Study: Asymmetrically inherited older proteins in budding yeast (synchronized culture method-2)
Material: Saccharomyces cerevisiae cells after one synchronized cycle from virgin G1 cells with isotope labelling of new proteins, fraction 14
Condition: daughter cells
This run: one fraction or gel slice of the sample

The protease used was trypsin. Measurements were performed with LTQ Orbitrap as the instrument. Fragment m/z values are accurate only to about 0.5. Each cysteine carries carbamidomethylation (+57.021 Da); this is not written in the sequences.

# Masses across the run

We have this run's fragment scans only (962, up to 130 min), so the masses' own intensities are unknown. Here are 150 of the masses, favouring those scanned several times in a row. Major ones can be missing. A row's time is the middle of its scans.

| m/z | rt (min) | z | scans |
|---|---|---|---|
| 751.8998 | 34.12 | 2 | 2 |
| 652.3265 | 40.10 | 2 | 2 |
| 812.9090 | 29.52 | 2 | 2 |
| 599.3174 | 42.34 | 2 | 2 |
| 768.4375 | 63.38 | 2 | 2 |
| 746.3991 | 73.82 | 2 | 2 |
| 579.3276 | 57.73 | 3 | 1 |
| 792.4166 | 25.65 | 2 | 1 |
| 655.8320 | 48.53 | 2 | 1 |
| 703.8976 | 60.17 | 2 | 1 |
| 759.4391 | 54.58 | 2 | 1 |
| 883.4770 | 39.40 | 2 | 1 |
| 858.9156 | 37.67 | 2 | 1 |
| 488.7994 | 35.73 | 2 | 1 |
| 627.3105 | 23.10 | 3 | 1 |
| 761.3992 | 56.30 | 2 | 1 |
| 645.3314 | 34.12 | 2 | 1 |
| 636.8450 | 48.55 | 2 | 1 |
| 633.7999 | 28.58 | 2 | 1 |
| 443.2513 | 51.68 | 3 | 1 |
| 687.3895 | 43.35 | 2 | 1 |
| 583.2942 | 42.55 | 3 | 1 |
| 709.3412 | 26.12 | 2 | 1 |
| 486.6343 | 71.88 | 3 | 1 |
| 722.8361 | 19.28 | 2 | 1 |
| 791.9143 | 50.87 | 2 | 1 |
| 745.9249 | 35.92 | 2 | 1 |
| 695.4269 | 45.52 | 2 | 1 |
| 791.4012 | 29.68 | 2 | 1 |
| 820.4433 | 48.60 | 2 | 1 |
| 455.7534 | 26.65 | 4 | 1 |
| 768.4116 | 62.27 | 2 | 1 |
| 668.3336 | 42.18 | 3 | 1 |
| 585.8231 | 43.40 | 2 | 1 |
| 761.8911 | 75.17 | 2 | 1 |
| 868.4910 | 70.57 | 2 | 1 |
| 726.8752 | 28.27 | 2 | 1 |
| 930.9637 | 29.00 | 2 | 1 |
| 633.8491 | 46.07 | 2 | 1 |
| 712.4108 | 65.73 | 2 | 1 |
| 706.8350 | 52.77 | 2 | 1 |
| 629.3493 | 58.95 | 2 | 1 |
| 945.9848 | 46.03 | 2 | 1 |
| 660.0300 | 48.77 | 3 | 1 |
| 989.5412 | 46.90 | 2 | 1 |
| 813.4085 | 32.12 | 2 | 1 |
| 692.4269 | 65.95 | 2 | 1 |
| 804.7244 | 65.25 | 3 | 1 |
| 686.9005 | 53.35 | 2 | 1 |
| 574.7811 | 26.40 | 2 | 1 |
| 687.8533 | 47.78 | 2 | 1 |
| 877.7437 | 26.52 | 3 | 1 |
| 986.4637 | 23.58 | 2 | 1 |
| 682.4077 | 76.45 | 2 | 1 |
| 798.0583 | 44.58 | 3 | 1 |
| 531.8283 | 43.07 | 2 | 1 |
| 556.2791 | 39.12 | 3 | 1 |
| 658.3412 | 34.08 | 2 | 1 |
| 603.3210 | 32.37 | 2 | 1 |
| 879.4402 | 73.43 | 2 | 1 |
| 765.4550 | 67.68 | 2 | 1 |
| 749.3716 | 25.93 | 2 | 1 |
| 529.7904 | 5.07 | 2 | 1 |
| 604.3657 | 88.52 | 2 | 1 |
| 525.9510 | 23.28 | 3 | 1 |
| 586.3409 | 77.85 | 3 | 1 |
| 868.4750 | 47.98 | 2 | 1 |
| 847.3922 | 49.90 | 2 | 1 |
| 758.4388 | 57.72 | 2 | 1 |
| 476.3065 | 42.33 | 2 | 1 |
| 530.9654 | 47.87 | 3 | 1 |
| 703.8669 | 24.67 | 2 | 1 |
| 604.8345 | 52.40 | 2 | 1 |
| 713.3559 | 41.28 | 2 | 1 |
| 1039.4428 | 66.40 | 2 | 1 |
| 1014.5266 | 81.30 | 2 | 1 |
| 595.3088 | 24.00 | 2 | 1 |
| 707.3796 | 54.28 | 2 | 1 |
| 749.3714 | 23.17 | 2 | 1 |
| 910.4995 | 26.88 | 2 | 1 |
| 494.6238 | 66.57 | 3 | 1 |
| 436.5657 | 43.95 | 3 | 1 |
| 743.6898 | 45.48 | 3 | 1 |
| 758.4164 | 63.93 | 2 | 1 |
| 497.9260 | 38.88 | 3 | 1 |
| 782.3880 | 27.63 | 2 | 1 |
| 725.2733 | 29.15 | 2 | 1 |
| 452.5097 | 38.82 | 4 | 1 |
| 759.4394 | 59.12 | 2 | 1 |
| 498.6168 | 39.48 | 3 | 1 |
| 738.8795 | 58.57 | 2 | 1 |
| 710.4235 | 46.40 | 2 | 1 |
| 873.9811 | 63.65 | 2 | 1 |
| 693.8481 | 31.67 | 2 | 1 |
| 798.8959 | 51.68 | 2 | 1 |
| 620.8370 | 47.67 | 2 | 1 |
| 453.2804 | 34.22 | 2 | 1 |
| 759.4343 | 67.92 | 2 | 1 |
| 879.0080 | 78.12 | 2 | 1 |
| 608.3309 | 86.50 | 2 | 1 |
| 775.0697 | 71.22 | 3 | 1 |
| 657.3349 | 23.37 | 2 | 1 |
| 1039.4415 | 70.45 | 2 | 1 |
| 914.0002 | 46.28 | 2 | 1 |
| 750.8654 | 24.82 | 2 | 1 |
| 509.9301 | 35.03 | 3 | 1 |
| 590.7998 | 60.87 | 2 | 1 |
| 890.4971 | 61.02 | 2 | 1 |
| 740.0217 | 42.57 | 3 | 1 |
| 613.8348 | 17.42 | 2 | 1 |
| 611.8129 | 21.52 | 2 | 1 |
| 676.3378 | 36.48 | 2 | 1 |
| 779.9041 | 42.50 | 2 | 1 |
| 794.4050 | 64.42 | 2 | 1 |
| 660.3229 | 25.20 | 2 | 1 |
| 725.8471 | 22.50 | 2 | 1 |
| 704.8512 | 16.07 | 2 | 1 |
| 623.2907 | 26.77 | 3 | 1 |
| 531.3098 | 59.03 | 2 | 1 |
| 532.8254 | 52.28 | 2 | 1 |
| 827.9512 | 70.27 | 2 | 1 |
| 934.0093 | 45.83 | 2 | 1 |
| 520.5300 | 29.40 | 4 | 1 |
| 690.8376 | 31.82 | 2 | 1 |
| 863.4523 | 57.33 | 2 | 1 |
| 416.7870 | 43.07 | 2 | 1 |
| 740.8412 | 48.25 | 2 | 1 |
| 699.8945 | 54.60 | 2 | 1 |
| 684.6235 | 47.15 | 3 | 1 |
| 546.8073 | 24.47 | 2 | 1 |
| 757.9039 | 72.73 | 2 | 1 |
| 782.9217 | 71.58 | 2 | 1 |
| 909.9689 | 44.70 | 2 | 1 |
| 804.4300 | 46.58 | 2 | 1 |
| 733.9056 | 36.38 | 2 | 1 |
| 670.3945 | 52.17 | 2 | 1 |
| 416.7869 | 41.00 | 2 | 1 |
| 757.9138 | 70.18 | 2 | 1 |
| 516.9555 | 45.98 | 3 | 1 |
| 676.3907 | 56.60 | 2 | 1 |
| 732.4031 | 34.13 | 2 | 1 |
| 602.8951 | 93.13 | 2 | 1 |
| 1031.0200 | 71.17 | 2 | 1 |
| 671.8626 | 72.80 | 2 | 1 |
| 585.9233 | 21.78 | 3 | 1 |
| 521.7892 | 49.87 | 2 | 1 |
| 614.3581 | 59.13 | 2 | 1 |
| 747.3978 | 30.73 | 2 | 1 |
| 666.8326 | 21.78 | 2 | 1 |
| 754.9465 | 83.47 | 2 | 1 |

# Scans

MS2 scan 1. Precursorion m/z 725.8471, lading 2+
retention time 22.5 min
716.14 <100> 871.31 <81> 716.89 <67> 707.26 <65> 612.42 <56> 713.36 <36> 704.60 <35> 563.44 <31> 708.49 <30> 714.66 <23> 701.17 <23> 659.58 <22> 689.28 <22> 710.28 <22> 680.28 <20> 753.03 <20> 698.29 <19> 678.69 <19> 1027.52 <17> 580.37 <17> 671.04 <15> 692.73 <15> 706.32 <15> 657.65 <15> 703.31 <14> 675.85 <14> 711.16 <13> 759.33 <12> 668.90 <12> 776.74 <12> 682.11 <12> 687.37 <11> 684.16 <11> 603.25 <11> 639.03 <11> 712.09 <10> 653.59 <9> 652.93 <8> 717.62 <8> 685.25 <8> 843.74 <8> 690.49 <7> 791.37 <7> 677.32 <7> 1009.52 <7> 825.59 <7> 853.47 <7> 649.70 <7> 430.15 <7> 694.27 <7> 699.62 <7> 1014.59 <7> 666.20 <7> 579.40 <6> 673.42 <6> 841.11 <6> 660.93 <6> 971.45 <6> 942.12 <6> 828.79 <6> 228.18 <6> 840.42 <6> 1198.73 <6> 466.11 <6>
Interpretation: LNPVGVPNDDHHH
Estimated probability: 99%
Not ruled out: none close
Protein: Cytochrome c oxidase subunit 4, mitochondrial (COX4, P04037)
Ion assignments:
430.15: y3
871.31: y7
1027.52: y9
612.42: y11 2+
228.18: b2
580.37: b6
677.32: b7
791.37: b8
853.47: y7-H2O
1009.52: y9-H2O

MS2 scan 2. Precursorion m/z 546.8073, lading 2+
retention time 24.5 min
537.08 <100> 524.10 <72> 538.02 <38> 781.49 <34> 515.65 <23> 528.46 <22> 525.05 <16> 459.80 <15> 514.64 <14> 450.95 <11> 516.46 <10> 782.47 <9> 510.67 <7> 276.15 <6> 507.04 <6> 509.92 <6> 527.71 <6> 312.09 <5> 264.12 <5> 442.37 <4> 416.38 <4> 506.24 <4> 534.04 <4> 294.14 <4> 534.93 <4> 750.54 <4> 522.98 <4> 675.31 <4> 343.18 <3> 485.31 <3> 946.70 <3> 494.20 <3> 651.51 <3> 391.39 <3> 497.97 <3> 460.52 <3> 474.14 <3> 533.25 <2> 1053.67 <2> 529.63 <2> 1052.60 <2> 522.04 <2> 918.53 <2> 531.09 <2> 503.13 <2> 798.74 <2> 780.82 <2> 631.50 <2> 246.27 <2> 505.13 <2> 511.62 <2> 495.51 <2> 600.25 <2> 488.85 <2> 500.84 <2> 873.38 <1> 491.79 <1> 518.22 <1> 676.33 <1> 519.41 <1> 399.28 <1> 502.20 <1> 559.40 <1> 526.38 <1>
Interpretation: SSHPIEVPVK
Estimated probability: 99%
Not ruled out: none close
Protein: Aminopeptidase 2, mitochondrial (APE2, P32454)
Ion assignments:
343.18: y3
442.37: y4
781.49: y7
459.80: y8 2+
312.09: b3
651.51: b6
750.54: b7
946.70: b9
450.95: y8-H2O 2+
294.14: b3-H2O
782.47: y7 M+1

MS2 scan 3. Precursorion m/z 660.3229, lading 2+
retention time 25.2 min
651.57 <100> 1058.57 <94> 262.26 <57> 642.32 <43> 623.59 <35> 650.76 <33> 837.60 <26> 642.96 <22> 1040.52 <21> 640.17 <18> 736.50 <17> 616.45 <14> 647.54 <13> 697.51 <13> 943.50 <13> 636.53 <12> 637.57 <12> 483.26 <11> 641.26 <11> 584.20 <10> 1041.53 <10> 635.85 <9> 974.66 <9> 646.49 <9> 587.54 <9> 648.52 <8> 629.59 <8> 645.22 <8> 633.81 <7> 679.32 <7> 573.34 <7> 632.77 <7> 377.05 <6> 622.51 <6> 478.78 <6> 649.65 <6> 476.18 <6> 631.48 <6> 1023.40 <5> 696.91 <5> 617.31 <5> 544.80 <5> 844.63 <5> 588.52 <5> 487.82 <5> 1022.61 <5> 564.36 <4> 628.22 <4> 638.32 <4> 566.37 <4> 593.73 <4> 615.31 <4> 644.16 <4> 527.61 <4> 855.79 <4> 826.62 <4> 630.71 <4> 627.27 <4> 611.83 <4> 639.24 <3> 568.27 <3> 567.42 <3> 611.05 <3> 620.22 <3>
Interpretation: SSGNHTIFVDSR
Estimated probability: 99%
Not ruled out: none close
Protein: U3 small nucleolar RNA-associated protein 11 (UTP11, P34247)
Ion assignments:
262.26: y2
476.18: y4
623.59: y5
736.50: y6
837.60: y7
974.66: y8
483.26: b5
584.20: b6
697.51: b7
844.63: b8
943.50: b9
1058.57: b10
566.37: b6-H2O
679.32: b7-H2O
826.62: b8-H2O
1040.52: b10-H2O
651.57: p-H2O 2+

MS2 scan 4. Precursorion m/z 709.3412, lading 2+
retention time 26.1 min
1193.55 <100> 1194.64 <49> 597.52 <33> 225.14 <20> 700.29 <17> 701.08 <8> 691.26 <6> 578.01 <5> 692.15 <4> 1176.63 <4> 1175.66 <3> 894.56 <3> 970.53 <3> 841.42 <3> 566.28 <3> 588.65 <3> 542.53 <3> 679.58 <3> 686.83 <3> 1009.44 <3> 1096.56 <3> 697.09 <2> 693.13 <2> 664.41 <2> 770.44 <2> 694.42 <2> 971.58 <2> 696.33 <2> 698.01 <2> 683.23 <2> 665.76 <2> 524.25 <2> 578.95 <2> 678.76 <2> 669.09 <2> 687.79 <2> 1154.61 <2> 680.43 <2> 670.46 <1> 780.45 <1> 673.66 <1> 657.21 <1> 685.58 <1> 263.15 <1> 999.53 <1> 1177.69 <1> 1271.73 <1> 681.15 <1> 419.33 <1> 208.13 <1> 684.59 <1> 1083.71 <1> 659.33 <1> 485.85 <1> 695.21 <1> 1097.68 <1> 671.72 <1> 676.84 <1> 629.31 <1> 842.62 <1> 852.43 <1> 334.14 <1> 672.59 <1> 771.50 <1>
Interpretation: SHPSDNTIFNSAK
Estimated probability: 99%
Not ruled out: none close
Protein: Arrestin-related trafficking adapter 3 (ALY2, P47029)
Ion assignments:
566.28: y5
679.58: y6
894.56: y8
1009.44: y9
1193.55: y11
597.52: y11 2+
225.14: b2
1175.66: y11-H2O
1176.63: y11-NH3
700.29: p-H2O 2+
680.43: y6 M+1
1177.69: y11-NH3 M+1
1194.64: y11 M+1

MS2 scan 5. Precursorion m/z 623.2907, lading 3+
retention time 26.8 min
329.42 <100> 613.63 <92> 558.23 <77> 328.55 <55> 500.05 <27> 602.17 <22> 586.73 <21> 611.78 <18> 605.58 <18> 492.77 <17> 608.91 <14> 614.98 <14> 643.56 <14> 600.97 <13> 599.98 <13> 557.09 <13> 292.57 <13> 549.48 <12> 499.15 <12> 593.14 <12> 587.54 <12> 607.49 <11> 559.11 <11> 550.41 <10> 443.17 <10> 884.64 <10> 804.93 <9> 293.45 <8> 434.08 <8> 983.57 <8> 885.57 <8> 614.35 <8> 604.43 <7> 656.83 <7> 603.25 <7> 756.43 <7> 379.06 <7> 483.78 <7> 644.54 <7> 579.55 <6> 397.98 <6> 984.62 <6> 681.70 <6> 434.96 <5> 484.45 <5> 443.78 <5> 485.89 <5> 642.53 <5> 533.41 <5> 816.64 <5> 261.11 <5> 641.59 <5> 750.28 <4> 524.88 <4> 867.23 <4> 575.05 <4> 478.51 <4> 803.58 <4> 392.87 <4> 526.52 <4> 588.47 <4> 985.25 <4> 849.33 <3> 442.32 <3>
Interpretation: HSHYVCTVQTCLDNK[Label:13C(6)]
Estimated probability: 25%
Not ruled out: none of these [75%]
Protein: E3 ubiquitin-protein ligase HEL2 (HEL2, Q05580), if the peptide is right
Ion assignments:
328.55: y5 2+
756.43: y6
983.57: y8
557.09: b9 2+
607.49: b10 2+
443.17: b7 2+ or y7 2+

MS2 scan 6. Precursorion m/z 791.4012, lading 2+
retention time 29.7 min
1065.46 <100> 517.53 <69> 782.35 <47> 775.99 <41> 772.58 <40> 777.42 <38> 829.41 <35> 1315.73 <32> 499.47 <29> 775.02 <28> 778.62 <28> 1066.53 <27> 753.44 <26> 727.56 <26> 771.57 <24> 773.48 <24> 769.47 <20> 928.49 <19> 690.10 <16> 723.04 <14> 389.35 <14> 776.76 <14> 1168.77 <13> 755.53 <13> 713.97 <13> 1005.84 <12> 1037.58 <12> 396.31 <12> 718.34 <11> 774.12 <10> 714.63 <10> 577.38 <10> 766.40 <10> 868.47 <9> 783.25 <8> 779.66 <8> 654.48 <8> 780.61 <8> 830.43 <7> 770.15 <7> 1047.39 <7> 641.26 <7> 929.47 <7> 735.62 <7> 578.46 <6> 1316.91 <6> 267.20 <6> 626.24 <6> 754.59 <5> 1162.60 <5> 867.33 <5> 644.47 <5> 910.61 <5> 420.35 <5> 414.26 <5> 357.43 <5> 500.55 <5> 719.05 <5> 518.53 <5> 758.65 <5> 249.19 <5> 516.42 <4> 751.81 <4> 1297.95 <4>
Interpretation: HEFYHDVHPPLGK[Label:13C(6)]
Estimated probability: 99%
Not ruled out: none close
Protein: Dolichyl-phosphate-mannose--protein mannosyltransferase 2 (PMT2, P31382) (or a close relative)
Ion assignments:
420.35: y4
517.53: y5
654.48: y6
753.44: y7
868.47: y8
1005.84: y9
1168.77: y10
1315.73: y11
723.04: y12 2+
267.20: b2
414.26: b3
577.38: b4
829.41: b6
928.49: b7
1065.46: b8
1162.60: b9
499.47: y5-H2O
249.19: b2-H2O
396.31: b3-H2O
910.61: b7-H2O
1047.39: b8-H2O
1037.58: a8
782.35: p-H2O 2+
500.55: y5-H2O M+1
518.53: y5 M+1
754.59: y7 M+1
830.43: b6 M+1
929.47: b7 M+1
1066.53: b8 M+1
1316.91: y11 M+1

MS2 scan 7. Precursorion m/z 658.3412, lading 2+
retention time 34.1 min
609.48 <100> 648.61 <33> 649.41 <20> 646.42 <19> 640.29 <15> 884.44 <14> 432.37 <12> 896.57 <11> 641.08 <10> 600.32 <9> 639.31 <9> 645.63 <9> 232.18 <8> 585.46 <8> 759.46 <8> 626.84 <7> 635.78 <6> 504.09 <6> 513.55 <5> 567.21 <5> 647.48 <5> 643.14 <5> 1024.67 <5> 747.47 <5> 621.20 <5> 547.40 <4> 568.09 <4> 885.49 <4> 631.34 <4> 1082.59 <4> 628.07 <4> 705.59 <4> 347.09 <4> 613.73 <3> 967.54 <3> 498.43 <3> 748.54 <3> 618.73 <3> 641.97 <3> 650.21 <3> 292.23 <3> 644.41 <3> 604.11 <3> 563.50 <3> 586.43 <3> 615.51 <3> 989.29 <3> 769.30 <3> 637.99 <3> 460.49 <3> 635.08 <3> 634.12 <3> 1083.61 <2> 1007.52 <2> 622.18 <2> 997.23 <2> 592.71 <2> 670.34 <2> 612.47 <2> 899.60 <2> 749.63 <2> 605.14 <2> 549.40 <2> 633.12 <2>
Interpretation: YQQHIVDLSGR
Estimated probability: 99%
Not ruled out: none close
Protein: Ribosome assembly protein 1 (RIA1, P53893)
Ion assignments:
232.18: y2
432.37: y4
547.40: y5
646.42: y6
759.46: y7
896.57: y8
1024.67: y9
292.23: b2
670.34: b5
884.44: b7
647.48: y6 M+1
885.49: b7 M+1

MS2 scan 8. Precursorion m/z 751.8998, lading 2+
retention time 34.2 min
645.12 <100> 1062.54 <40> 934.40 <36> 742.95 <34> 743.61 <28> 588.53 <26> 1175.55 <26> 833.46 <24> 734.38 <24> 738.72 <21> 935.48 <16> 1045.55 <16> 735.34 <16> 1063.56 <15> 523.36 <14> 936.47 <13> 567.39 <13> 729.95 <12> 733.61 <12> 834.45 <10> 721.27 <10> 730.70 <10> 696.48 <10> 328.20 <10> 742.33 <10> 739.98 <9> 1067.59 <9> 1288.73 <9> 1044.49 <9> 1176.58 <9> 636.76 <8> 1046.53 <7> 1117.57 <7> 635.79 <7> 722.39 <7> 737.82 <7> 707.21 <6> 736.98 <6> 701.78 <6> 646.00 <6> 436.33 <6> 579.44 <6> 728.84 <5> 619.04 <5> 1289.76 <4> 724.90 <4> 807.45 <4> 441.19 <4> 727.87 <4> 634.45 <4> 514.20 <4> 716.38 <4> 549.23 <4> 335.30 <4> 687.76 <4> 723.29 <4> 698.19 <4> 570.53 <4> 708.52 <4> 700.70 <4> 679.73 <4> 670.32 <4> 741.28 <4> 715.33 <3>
Interpretation: TILIQTHEMTTSK
Estimated probability: 99%
Not ruled out: none close
Protein: Altered inheritance of mitochondria protein 24, mitochondrial (AIM24, P47127)
Ion assignments:
335.30: y3
436.33: y4
567.39: y5
696.48: y6
833.46: y7
934.40: y8
1062.54: y9
1175.55: y10
588.53: y10 2+
1288.73: y11
645.12: y11 2+
328.20: b3
441.19: b4
670.32: b6
807.45: b7
1067.59: b9
549.23: y5-H2O
1044.49: y9-H2O
1045.55: y9-NH3
742.95: p-H2O 2+
834.45: y7 M+1
935.48: y8 M+1
1046.53: y9-NH3 M+1
1063.56: y9 M+1
1176.58: y10 M+1
1289.76: y11 M+1

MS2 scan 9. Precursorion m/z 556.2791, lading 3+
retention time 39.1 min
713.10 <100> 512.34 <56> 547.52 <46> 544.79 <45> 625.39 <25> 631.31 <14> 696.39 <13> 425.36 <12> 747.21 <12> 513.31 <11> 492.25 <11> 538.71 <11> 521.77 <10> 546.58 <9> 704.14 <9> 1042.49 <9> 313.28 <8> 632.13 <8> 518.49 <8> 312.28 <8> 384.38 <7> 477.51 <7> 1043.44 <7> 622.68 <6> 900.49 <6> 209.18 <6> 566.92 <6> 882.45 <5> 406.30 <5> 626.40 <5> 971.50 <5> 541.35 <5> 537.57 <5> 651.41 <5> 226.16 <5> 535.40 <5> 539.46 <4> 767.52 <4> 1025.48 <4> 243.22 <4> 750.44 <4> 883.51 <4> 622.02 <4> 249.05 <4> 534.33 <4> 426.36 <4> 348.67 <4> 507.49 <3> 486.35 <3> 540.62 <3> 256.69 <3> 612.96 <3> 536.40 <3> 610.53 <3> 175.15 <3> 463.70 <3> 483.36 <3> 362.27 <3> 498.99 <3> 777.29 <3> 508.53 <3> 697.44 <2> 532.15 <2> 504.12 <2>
Interpretation: NKYESYDAALSLHR
Estimated probability: 99%
Not ruled out: none close
Protein: Fatty acid synthase subunit alpha (FAS2, P19097)
Ion assignments:
175.15: y1
312.28: y2
425.36: y3
512.34: y4
625.39: y5
313.28: y5 2+
696.39: y6
767.52: y7
566.92: y10 2+
631.31: y11 2+
713.10: y12 2+
243.22: b2
406.30: b3
535.40: b4
900.49: b7
971.50: b8
486.35: b8 2+
1042.49: b9
521.77: b9 2+
622.02: b11 2+
747.21: b13 2+
704.14: y12-H2O 2+
226.16: b2-NH3
1025.48: b9-NH3
426.36: y3 M+1
513.31: y4 M+1
626.40: y5 M+1
697.44: y6 M+1
1043.44: b9 M+1

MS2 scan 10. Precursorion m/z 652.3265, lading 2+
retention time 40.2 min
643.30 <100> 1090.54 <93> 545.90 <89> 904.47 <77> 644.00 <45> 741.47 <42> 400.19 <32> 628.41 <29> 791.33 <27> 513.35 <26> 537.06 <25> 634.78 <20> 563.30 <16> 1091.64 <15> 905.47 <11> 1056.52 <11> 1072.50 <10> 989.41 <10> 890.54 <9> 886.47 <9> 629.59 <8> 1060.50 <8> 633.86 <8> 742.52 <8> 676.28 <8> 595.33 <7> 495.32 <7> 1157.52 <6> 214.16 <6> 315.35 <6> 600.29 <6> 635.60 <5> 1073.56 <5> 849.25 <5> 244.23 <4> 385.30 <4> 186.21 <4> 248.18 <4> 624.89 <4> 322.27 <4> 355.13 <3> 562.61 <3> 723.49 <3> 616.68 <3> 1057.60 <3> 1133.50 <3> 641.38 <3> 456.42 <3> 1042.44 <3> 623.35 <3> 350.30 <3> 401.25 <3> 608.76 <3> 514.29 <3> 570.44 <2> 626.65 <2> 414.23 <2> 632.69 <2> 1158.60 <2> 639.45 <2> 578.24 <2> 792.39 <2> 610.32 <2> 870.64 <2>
Interpretation: NVWYIDGAHTK
Estimated probability: 99%
Not ruled out: none close
Protein: Folylpolyglutamate synthase (MET7, Q08645)
Ion assignments:
248.18: y2
385.30: y3
456.42: y4
513.35: y5
628.41: y6
741.47: y7
904.47: y8
1090.54: y9
545.90: y9 2+
595.33: y10 2+
214.16: b2
400.19: b3
563.30: b4
676.28: b5
791.33: b6
1056.52: b9
1157.52: b10
495.32: y5-H2O
610.32: y6-H2O
723.49: y7-H2O
886.47: y8-H2O
1072.50: y9-H2O
537.06: y9-H2O 2+
186.21: a2
643.30: p-H2O 2+
401.25: b3 M+1
514.29: y5 M+1
629.59: y6 M+1
742.52: y7 M+1
792.39: b6 M+1
905.47: y8 M+1
1057.60: b9 M+1
1091.64: y9 M+1
1158.60: b10 M+1

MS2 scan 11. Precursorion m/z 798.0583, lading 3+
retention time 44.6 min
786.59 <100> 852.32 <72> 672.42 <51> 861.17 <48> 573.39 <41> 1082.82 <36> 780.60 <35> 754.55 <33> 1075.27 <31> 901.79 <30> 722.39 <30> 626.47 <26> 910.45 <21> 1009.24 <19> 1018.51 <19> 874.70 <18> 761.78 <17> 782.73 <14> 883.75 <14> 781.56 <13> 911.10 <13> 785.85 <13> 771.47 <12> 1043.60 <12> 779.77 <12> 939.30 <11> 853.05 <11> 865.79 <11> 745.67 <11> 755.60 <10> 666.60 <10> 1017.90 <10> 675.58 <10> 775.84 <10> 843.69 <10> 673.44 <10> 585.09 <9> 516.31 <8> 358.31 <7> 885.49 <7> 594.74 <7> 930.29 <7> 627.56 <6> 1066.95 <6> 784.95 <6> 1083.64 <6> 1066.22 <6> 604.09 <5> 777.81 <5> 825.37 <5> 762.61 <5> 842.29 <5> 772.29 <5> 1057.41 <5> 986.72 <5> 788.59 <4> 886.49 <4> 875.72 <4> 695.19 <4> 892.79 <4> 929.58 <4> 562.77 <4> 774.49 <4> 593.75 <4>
Interpretation: QGTFHASISQEYGTNVVGGTNPK
Estimated probability: 99%
Not ruled out: none close
Protein: Succinate--CoA ligase [ADP-forming] subunit alpha, mitochondrial (LSC1, P53598)
Ion assignments:
358.31: y3
516.31: y5
573.39: y6
672.42: y7
771.47: y8
885.49: y9
986.72: y10
1043.60: y11
604.09: y12 2+
775.84: y15 2+
842.29: b8
929.58: b9
1057.41: b10
593.75: b11 2+
675.58: b12 2+
754.55: b14 2+
861.17: b16 2+
910.45: b17 2+
939.30: b18 2+
1017.90: b20 2+
1075.27: b21 2+
825.37: b8-NH3
1009.24: b20-H2O 2+
673.44: y7 M+1
772.29: y8 M+1
886.49: y9 M+1

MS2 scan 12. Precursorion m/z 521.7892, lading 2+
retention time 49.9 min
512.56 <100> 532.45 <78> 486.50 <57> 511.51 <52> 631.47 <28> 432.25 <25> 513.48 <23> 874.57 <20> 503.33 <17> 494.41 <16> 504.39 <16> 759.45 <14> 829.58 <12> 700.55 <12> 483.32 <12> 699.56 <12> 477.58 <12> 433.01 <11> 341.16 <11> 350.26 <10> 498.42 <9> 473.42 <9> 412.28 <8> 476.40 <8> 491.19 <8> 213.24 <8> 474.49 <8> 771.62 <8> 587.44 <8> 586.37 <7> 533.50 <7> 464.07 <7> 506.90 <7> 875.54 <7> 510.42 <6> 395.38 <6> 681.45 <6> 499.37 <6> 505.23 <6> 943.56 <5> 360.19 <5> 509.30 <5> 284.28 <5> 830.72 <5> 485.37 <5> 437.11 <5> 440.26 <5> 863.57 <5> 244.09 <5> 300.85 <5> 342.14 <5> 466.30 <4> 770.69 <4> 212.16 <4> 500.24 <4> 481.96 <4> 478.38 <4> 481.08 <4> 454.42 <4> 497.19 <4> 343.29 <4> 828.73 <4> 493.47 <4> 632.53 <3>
Interpretation: APDQVPLFR
Estimated probability: 98%
Not ruled out: none close
Protein: Coronin-like protein (CRN1, Q06440)
Ion assignments:
532.45: y4
631.47: y5
759.45: y6
874.57: y7
486.50: y8 2+
284.28: b3
412.28: b4
511.51: b5
477.58: y8-H2O 2+
483.32: a5
512.56: p-H2O 2+
533.50: y4 M+1
632.53: y5 M+1
875.54: y7 M+1

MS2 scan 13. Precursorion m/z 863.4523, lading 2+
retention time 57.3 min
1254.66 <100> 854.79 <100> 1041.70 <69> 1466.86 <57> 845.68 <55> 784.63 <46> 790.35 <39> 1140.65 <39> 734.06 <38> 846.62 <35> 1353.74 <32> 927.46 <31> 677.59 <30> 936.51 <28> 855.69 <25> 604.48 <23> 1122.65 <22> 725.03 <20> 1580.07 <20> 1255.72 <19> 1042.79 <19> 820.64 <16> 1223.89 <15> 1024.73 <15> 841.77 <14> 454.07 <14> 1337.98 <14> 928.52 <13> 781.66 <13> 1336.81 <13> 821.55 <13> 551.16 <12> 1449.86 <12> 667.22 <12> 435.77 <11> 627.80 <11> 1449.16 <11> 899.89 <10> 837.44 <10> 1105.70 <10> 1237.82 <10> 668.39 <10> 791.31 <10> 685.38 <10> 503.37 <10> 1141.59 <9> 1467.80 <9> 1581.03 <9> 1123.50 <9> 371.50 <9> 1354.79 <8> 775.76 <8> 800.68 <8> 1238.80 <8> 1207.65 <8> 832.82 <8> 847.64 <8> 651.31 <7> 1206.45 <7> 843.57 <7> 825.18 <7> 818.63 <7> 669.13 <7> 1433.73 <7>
Interpretation: SATIVNVNHWTNELK
Estimated probability: 99%
Not ruled out: none close
Protein: Proteasome activator BLM10 (BLM10, P43583)
Ion assignments:
503.37: y4
604.48: y5
790.35: y6
927.46: y7
1041.70: y8
1140.65: y9
1254.66: y10
627.80: y10 2+
1353.74: y11
677.59: y11 2+
1466.86: y12
784.63: y13 2+
685.38: b7
936.51: b9
1122.65: b10
1223.89: b11
1580.07: b14
1336.81: y11-NH3
1105.70: b10-NH3
1206.45: b11-NH3
734.06: y12 2+ or b13 2+
1449.86: y12-NH3 or b13-NH3
854.79: p-H2O 2+
791.31: y6 M+1
928.52: y7 M+1
1042.79: y8 M+1
1123.50: b10 M+1
1141.59: y9 M+1
1255.72: y10 M+1
1354.79: y11 M+1
1467.80: y12 M+1
1581.03: b14 M+1

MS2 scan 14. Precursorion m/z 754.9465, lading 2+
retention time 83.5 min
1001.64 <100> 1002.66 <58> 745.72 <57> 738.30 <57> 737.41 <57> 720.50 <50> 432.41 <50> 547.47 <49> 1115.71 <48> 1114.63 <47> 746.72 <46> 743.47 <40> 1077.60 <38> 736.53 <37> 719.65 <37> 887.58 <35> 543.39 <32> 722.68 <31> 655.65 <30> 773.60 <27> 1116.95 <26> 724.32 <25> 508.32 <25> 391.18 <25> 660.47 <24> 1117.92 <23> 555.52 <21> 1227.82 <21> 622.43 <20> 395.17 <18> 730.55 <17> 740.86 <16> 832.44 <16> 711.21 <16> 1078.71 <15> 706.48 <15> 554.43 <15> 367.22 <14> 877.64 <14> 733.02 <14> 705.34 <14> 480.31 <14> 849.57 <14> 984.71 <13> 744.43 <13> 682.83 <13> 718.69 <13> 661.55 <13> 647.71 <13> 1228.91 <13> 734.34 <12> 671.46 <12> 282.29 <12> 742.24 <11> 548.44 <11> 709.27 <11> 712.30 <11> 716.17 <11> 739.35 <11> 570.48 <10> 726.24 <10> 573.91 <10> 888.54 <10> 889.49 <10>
Interpretation: APILINNLLDSGIR
Estimated probability: 99%
Not ruled out: none close
Protein: Altered inheritance of mitochondria protein 46, mitochondrial (AIM46, P38885)
Ion assignments:
432.41: y4
547.47: y5
660.47: y6
773.60: y7
887.58: y8
1001.64: y9
1114.63: y10
1227.82: y11
719.65: y13 2+
282.29: b3
395.17: b4
508.32: b5
622.43: b6
736.53: b7
849.57: b8
1077.60: b10
367.22: a4
480.31: a5
745.72: p-H2O 2+
548.44: y5 M+1
661.55: y6 M+1
888.54: y8 M+1
1002.66: y9 M+1
1078.71: b10 M+1
1228.91: y11 M+1

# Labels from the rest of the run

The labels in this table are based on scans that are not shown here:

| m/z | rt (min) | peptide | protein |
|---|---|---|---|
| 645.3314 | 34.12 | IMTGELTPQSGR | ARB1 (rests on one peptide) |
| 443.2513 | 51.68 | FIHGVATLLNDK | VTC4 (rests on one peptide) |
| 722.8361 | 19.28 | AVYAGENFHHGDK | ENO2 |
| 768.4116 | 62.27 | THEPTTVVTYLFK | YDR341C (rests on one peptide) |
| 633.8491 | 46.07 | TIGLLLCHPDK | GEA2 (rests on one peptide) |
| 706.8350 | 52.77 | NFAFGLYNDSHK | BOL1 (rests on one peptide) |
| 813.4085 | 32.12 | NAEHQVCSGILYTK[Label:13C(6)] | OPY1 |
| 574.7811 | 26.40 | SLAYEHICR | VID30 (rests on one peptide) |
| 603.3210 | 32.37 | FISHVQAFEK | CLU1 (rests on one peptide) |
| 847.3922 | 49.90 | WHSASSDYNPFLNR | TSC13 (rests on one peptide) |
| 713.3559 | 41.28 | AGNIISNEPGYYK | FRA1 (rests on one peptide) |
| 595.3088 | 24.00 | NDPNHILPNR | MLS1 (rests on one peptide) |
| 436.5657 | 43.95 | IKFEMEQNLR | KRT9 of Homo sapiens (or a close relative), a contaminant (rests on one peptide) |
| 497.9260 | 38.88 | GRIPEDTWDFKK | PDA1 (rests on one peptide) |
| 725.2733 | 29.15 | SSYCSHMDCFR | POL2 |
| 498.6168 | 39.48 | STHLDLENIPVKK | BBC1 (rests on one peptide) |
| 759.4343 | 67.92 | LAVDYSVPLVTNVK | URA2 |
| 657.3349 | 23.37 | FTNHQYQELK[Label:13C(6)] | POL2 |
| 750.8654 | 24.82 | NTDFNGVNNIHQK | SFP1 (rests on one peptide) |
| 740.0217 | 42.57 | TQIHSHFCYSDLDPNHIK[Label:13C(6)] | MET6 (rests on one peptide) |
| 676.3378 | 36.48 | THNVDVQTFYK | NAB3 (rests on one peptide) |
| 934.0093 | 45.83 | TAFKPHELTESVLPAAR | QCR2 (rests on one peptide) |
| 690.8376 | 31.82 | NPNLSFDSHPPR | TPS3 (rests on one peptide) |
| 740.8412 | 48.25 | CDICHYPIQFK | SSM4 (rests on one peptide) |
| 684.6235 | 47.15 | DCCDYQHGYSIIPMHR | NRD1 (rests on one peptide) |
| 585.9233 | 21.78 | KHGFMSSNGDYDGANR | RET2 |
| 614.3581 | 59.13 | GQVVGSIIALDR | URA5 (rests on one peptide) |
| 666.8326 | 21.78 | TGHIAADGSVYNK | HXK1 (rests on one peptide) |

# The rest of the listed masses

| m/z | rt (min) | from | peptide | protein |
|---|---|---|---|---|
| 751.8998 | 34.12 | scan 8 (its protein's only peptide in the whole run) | TILIQTHEMTTSK | AIM24 (rests on one peptide) |
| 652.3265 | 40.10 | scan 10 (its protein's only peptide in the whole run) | NVWYIDGAHTK | MET7 (rests on one peptide) |
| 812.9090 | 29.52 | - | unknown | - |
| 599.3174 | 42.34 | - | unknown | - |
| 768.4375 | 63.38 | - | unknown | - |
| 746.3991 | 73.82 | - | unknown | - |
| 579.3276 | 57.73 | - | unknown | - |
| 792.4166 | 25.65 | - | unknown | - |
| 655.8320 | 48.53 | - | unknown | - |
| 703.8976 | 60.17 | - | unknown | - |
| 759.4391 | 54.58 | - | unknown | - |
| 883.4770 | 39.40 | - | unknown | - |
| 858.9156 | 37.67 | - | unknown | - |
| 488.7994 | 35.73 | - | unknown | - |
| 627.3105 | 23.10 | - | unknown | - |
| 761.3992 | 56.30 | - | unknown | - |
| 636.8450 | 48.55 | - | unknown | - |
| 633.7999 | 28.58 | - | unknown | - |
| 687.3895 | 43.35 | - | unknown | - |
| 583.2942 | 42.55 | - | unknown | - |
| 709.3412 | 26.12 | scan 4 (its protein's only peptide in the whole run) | SHPSDNTIFNSAK | ALY2 (rests on one peptide) |
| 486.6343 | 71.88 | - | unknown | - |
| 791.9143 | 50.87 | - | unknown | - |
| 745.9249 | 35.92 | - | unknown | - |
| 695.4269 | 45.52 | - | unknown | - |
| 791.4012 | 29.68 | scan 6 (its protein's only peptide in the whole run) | HEFYHDVHPPLGK[Label:13C(6)] | PMT2 (or a close relative) (rests on one peptide) |
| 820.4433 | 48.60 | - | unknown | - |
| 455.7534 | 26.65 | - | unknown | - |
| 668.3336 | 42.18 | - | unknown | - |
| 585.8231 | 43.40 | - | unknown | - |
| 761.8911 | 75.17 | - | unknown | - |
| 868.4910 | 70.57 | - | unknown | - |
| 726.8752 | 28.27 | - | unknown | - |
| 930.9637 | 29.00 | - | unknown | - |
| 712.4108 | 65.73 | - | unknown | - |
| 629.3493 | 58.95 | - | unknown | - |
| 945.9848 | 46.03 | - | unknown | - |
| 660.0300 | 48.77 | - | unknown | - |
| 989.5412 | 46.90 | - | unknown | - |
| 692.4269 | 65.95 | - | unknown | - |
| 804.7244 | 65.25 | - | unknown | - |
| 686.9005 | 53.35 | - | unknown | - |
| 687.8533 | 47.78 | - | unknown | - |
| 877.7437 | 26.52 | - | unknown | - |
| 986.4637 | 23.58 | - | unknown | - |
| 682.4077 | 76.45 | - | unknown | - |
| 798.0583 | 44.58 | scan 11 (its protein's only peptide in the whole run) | QGTFHASISQEYGTNVVGGTNPK | LSC1 (rests on one peptide) |
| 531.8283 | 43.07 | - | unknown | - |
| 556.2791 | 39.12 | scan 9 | NKYESYDAALSLHR | FAS2 |
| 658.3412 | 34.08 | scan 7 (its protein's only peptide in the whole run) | YQQHIVDLSGR | RIA1 (rests on one peptide) |
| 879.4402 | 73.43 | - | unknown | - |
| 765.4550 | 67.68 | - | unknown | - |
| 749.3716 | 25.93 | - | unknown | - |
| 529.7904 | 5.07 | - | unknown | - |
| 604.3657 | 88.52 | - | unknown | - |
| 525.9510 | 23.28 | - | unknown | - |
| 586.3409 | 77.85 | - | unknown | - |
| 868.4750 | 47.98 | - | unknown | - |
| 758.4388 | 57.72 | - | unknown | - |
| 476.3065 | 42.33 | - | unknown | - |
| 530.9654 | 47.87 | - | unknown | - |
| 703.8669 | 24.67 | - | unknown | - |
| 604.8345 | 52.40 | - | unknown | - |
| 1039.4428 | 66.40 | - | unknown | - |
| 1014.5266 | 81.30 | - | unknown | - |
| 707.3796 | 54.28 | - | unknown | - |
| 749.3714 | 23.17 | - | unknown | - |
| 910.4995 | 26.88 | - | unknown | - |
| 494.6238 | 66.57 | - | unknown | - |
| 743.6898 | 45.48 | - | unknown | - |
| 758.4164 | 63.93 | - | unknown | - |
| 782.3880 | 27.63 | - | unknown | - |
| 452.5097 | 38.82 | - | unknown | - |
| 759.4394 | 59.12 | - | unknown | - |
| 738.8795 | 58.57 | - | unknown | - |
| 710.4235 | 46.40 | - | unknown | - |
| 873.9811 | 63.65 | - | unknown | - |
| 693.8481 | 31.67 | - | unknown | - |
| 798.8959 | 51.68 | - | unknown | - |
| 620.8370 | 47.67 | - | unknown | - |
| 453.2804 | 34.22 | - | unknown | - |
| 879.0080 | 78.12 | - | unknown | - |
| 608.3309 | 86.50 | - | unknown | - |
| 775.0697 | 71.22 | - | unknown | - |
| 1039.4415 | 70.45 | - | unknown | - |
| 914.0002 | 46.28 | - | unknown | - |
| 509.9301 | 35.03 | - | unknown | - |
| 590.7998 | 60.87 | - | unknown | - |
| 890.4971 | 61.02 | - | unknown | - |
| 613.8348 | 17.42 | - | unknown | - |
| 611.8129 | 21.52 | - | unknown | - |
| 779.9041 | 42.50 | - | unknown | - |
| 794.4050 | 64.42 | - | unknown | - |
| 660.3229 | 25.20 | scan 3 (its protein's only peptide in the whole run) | SSGNHTIFVDSR | UTP11 (rests on one peptide) |
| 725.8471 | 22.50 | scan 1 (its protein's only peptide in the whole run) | LNPVGVPNDDHHH | COX4 (rests on one peptide) |
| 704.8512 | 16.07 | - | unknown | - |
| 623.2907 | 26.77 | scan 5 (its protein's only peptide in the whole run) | HSHYVCTVQTCLDNK[Label:13C(6)] (only a guess) | HEL2, if the peptide is right (rests on one peptide) |
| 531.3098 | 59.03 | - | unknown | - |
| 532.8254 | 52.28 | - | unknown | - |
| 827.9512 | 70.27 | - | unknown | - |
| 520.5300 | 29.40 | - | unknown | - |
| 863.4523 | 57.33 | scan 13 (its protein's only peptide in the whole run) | SATIVNVNHWTNELK | BLM10 (rests on one peptide) |
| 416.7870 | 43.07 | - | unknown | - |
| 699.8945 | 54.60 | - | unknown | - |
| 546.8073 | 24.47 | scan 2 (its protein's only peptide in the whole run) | SSHPIEVPVK | APE2 (rests on one peptide) |
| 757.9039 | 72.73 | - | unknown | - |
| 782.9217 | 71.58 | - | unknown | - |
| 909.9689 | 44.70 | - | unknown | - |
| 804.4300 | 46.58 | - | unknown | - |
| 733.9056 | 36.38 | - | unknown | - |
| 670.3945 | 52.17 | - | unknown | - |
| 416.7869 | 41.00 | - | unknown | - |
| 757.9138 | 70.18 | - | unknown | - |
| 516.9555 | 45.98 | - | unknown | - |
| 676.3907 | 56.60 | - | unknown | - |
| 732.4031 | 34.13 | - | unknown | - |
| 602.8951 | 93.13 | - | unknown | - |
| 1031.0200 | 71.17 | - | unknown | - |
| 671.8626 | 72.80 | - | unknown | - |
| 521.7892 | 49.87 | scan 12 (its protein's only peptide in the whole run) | APDQVPLFR | CRN1 (rests on one peptide) |
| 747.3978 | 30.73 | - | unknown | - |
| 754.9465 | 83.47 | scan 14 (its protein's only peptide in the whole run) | APILINNLLDSGIR | AIM46 (rests on one peptide) |

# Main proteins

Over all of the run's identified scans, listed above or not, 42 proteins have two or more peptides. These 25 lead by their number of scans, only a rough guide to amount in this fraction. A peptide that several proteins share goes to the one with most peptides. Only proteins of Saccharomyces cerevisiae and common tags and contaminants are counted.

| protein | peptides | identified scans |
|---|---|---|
| Phosphoglycerate kinase (PGK1, P00560) | 2 | 11 |
| Elongation factor 2 (EFT1, P32324) | 3 | 6 |
| Alcohol dehydrogenase 1 (ADH1, P00330) | 2 | 6 |
| Fatty acid synthase subunit alpha (FAS2, P19097) | 5 | 5 |
| Multifunctional protein URA2 (URA2, P07259) | 5 | 5 |
| Pyruvate decarboxylase isozyme 1 (PDC1, P06169) | 4 | 5 |
| Enolase 2 (ENO2, P00925) | 3 | 5 |
| Adenosylhomocysteinase (SAH1, P39954) | 3 | 4 |
| Magnesium-activated aldehyde dehydrogenase, cytosolic (ALD6, P54115) | 3 | 4 |
| Ribosome-associated molecular chaperone SSB2 (SSB2, P40150) (or a close relative) | 2 | 4 |
| Large ribosomal subunit protein eL8A (RPL8A, P17076) | 2 | 4 |
| Large ribosomal subunit protein uL14A (RPL23A, P0CX41) | 2 | 4 |
| Heat shock protein SSA1 (SSA1, P10591) (or a close relative) | 3 | 3 |
| Heat shock protein 104 (HSP104, P31539) | 3 | 3 |
| Exportin-1 (CRM1, P30822) | 3 | 3 |
| 3-isopropylmalate dehydratase (LEU1, P07264) | 2 | 3 |
| ATP-dependent molecular chaperone HSC82 (HSC82, P15108) | 2 | 3 |
| Coatomer subunit delta (RET2, P43621) | 2 | 3 |
| GMP synthase [glutamine-hydrolyzing] (GUA1, P38625) | 2 | 3 |
| Ketol-acid reductoisomerase, mitochondrial (ILV5, P06168) | 2 | 3 |
| Ornithine aminotransferase (CAR2, P07991) | 2 | 3 |
| Elongation factor 1-alpha (TEF1, P02994) | 2 | 2 |
| Endoplasmic reticulum transmembrane helix translocase (SPF1, P39986) | 2 | 2 |
| Asparagine synthetase [glutamine-hydrolyzing] 1 (ASN1, P49089) | 2 | 2 |
| rRNA biogenesis protein RRP5 (RRP5, Q05022) | 2 | 2 |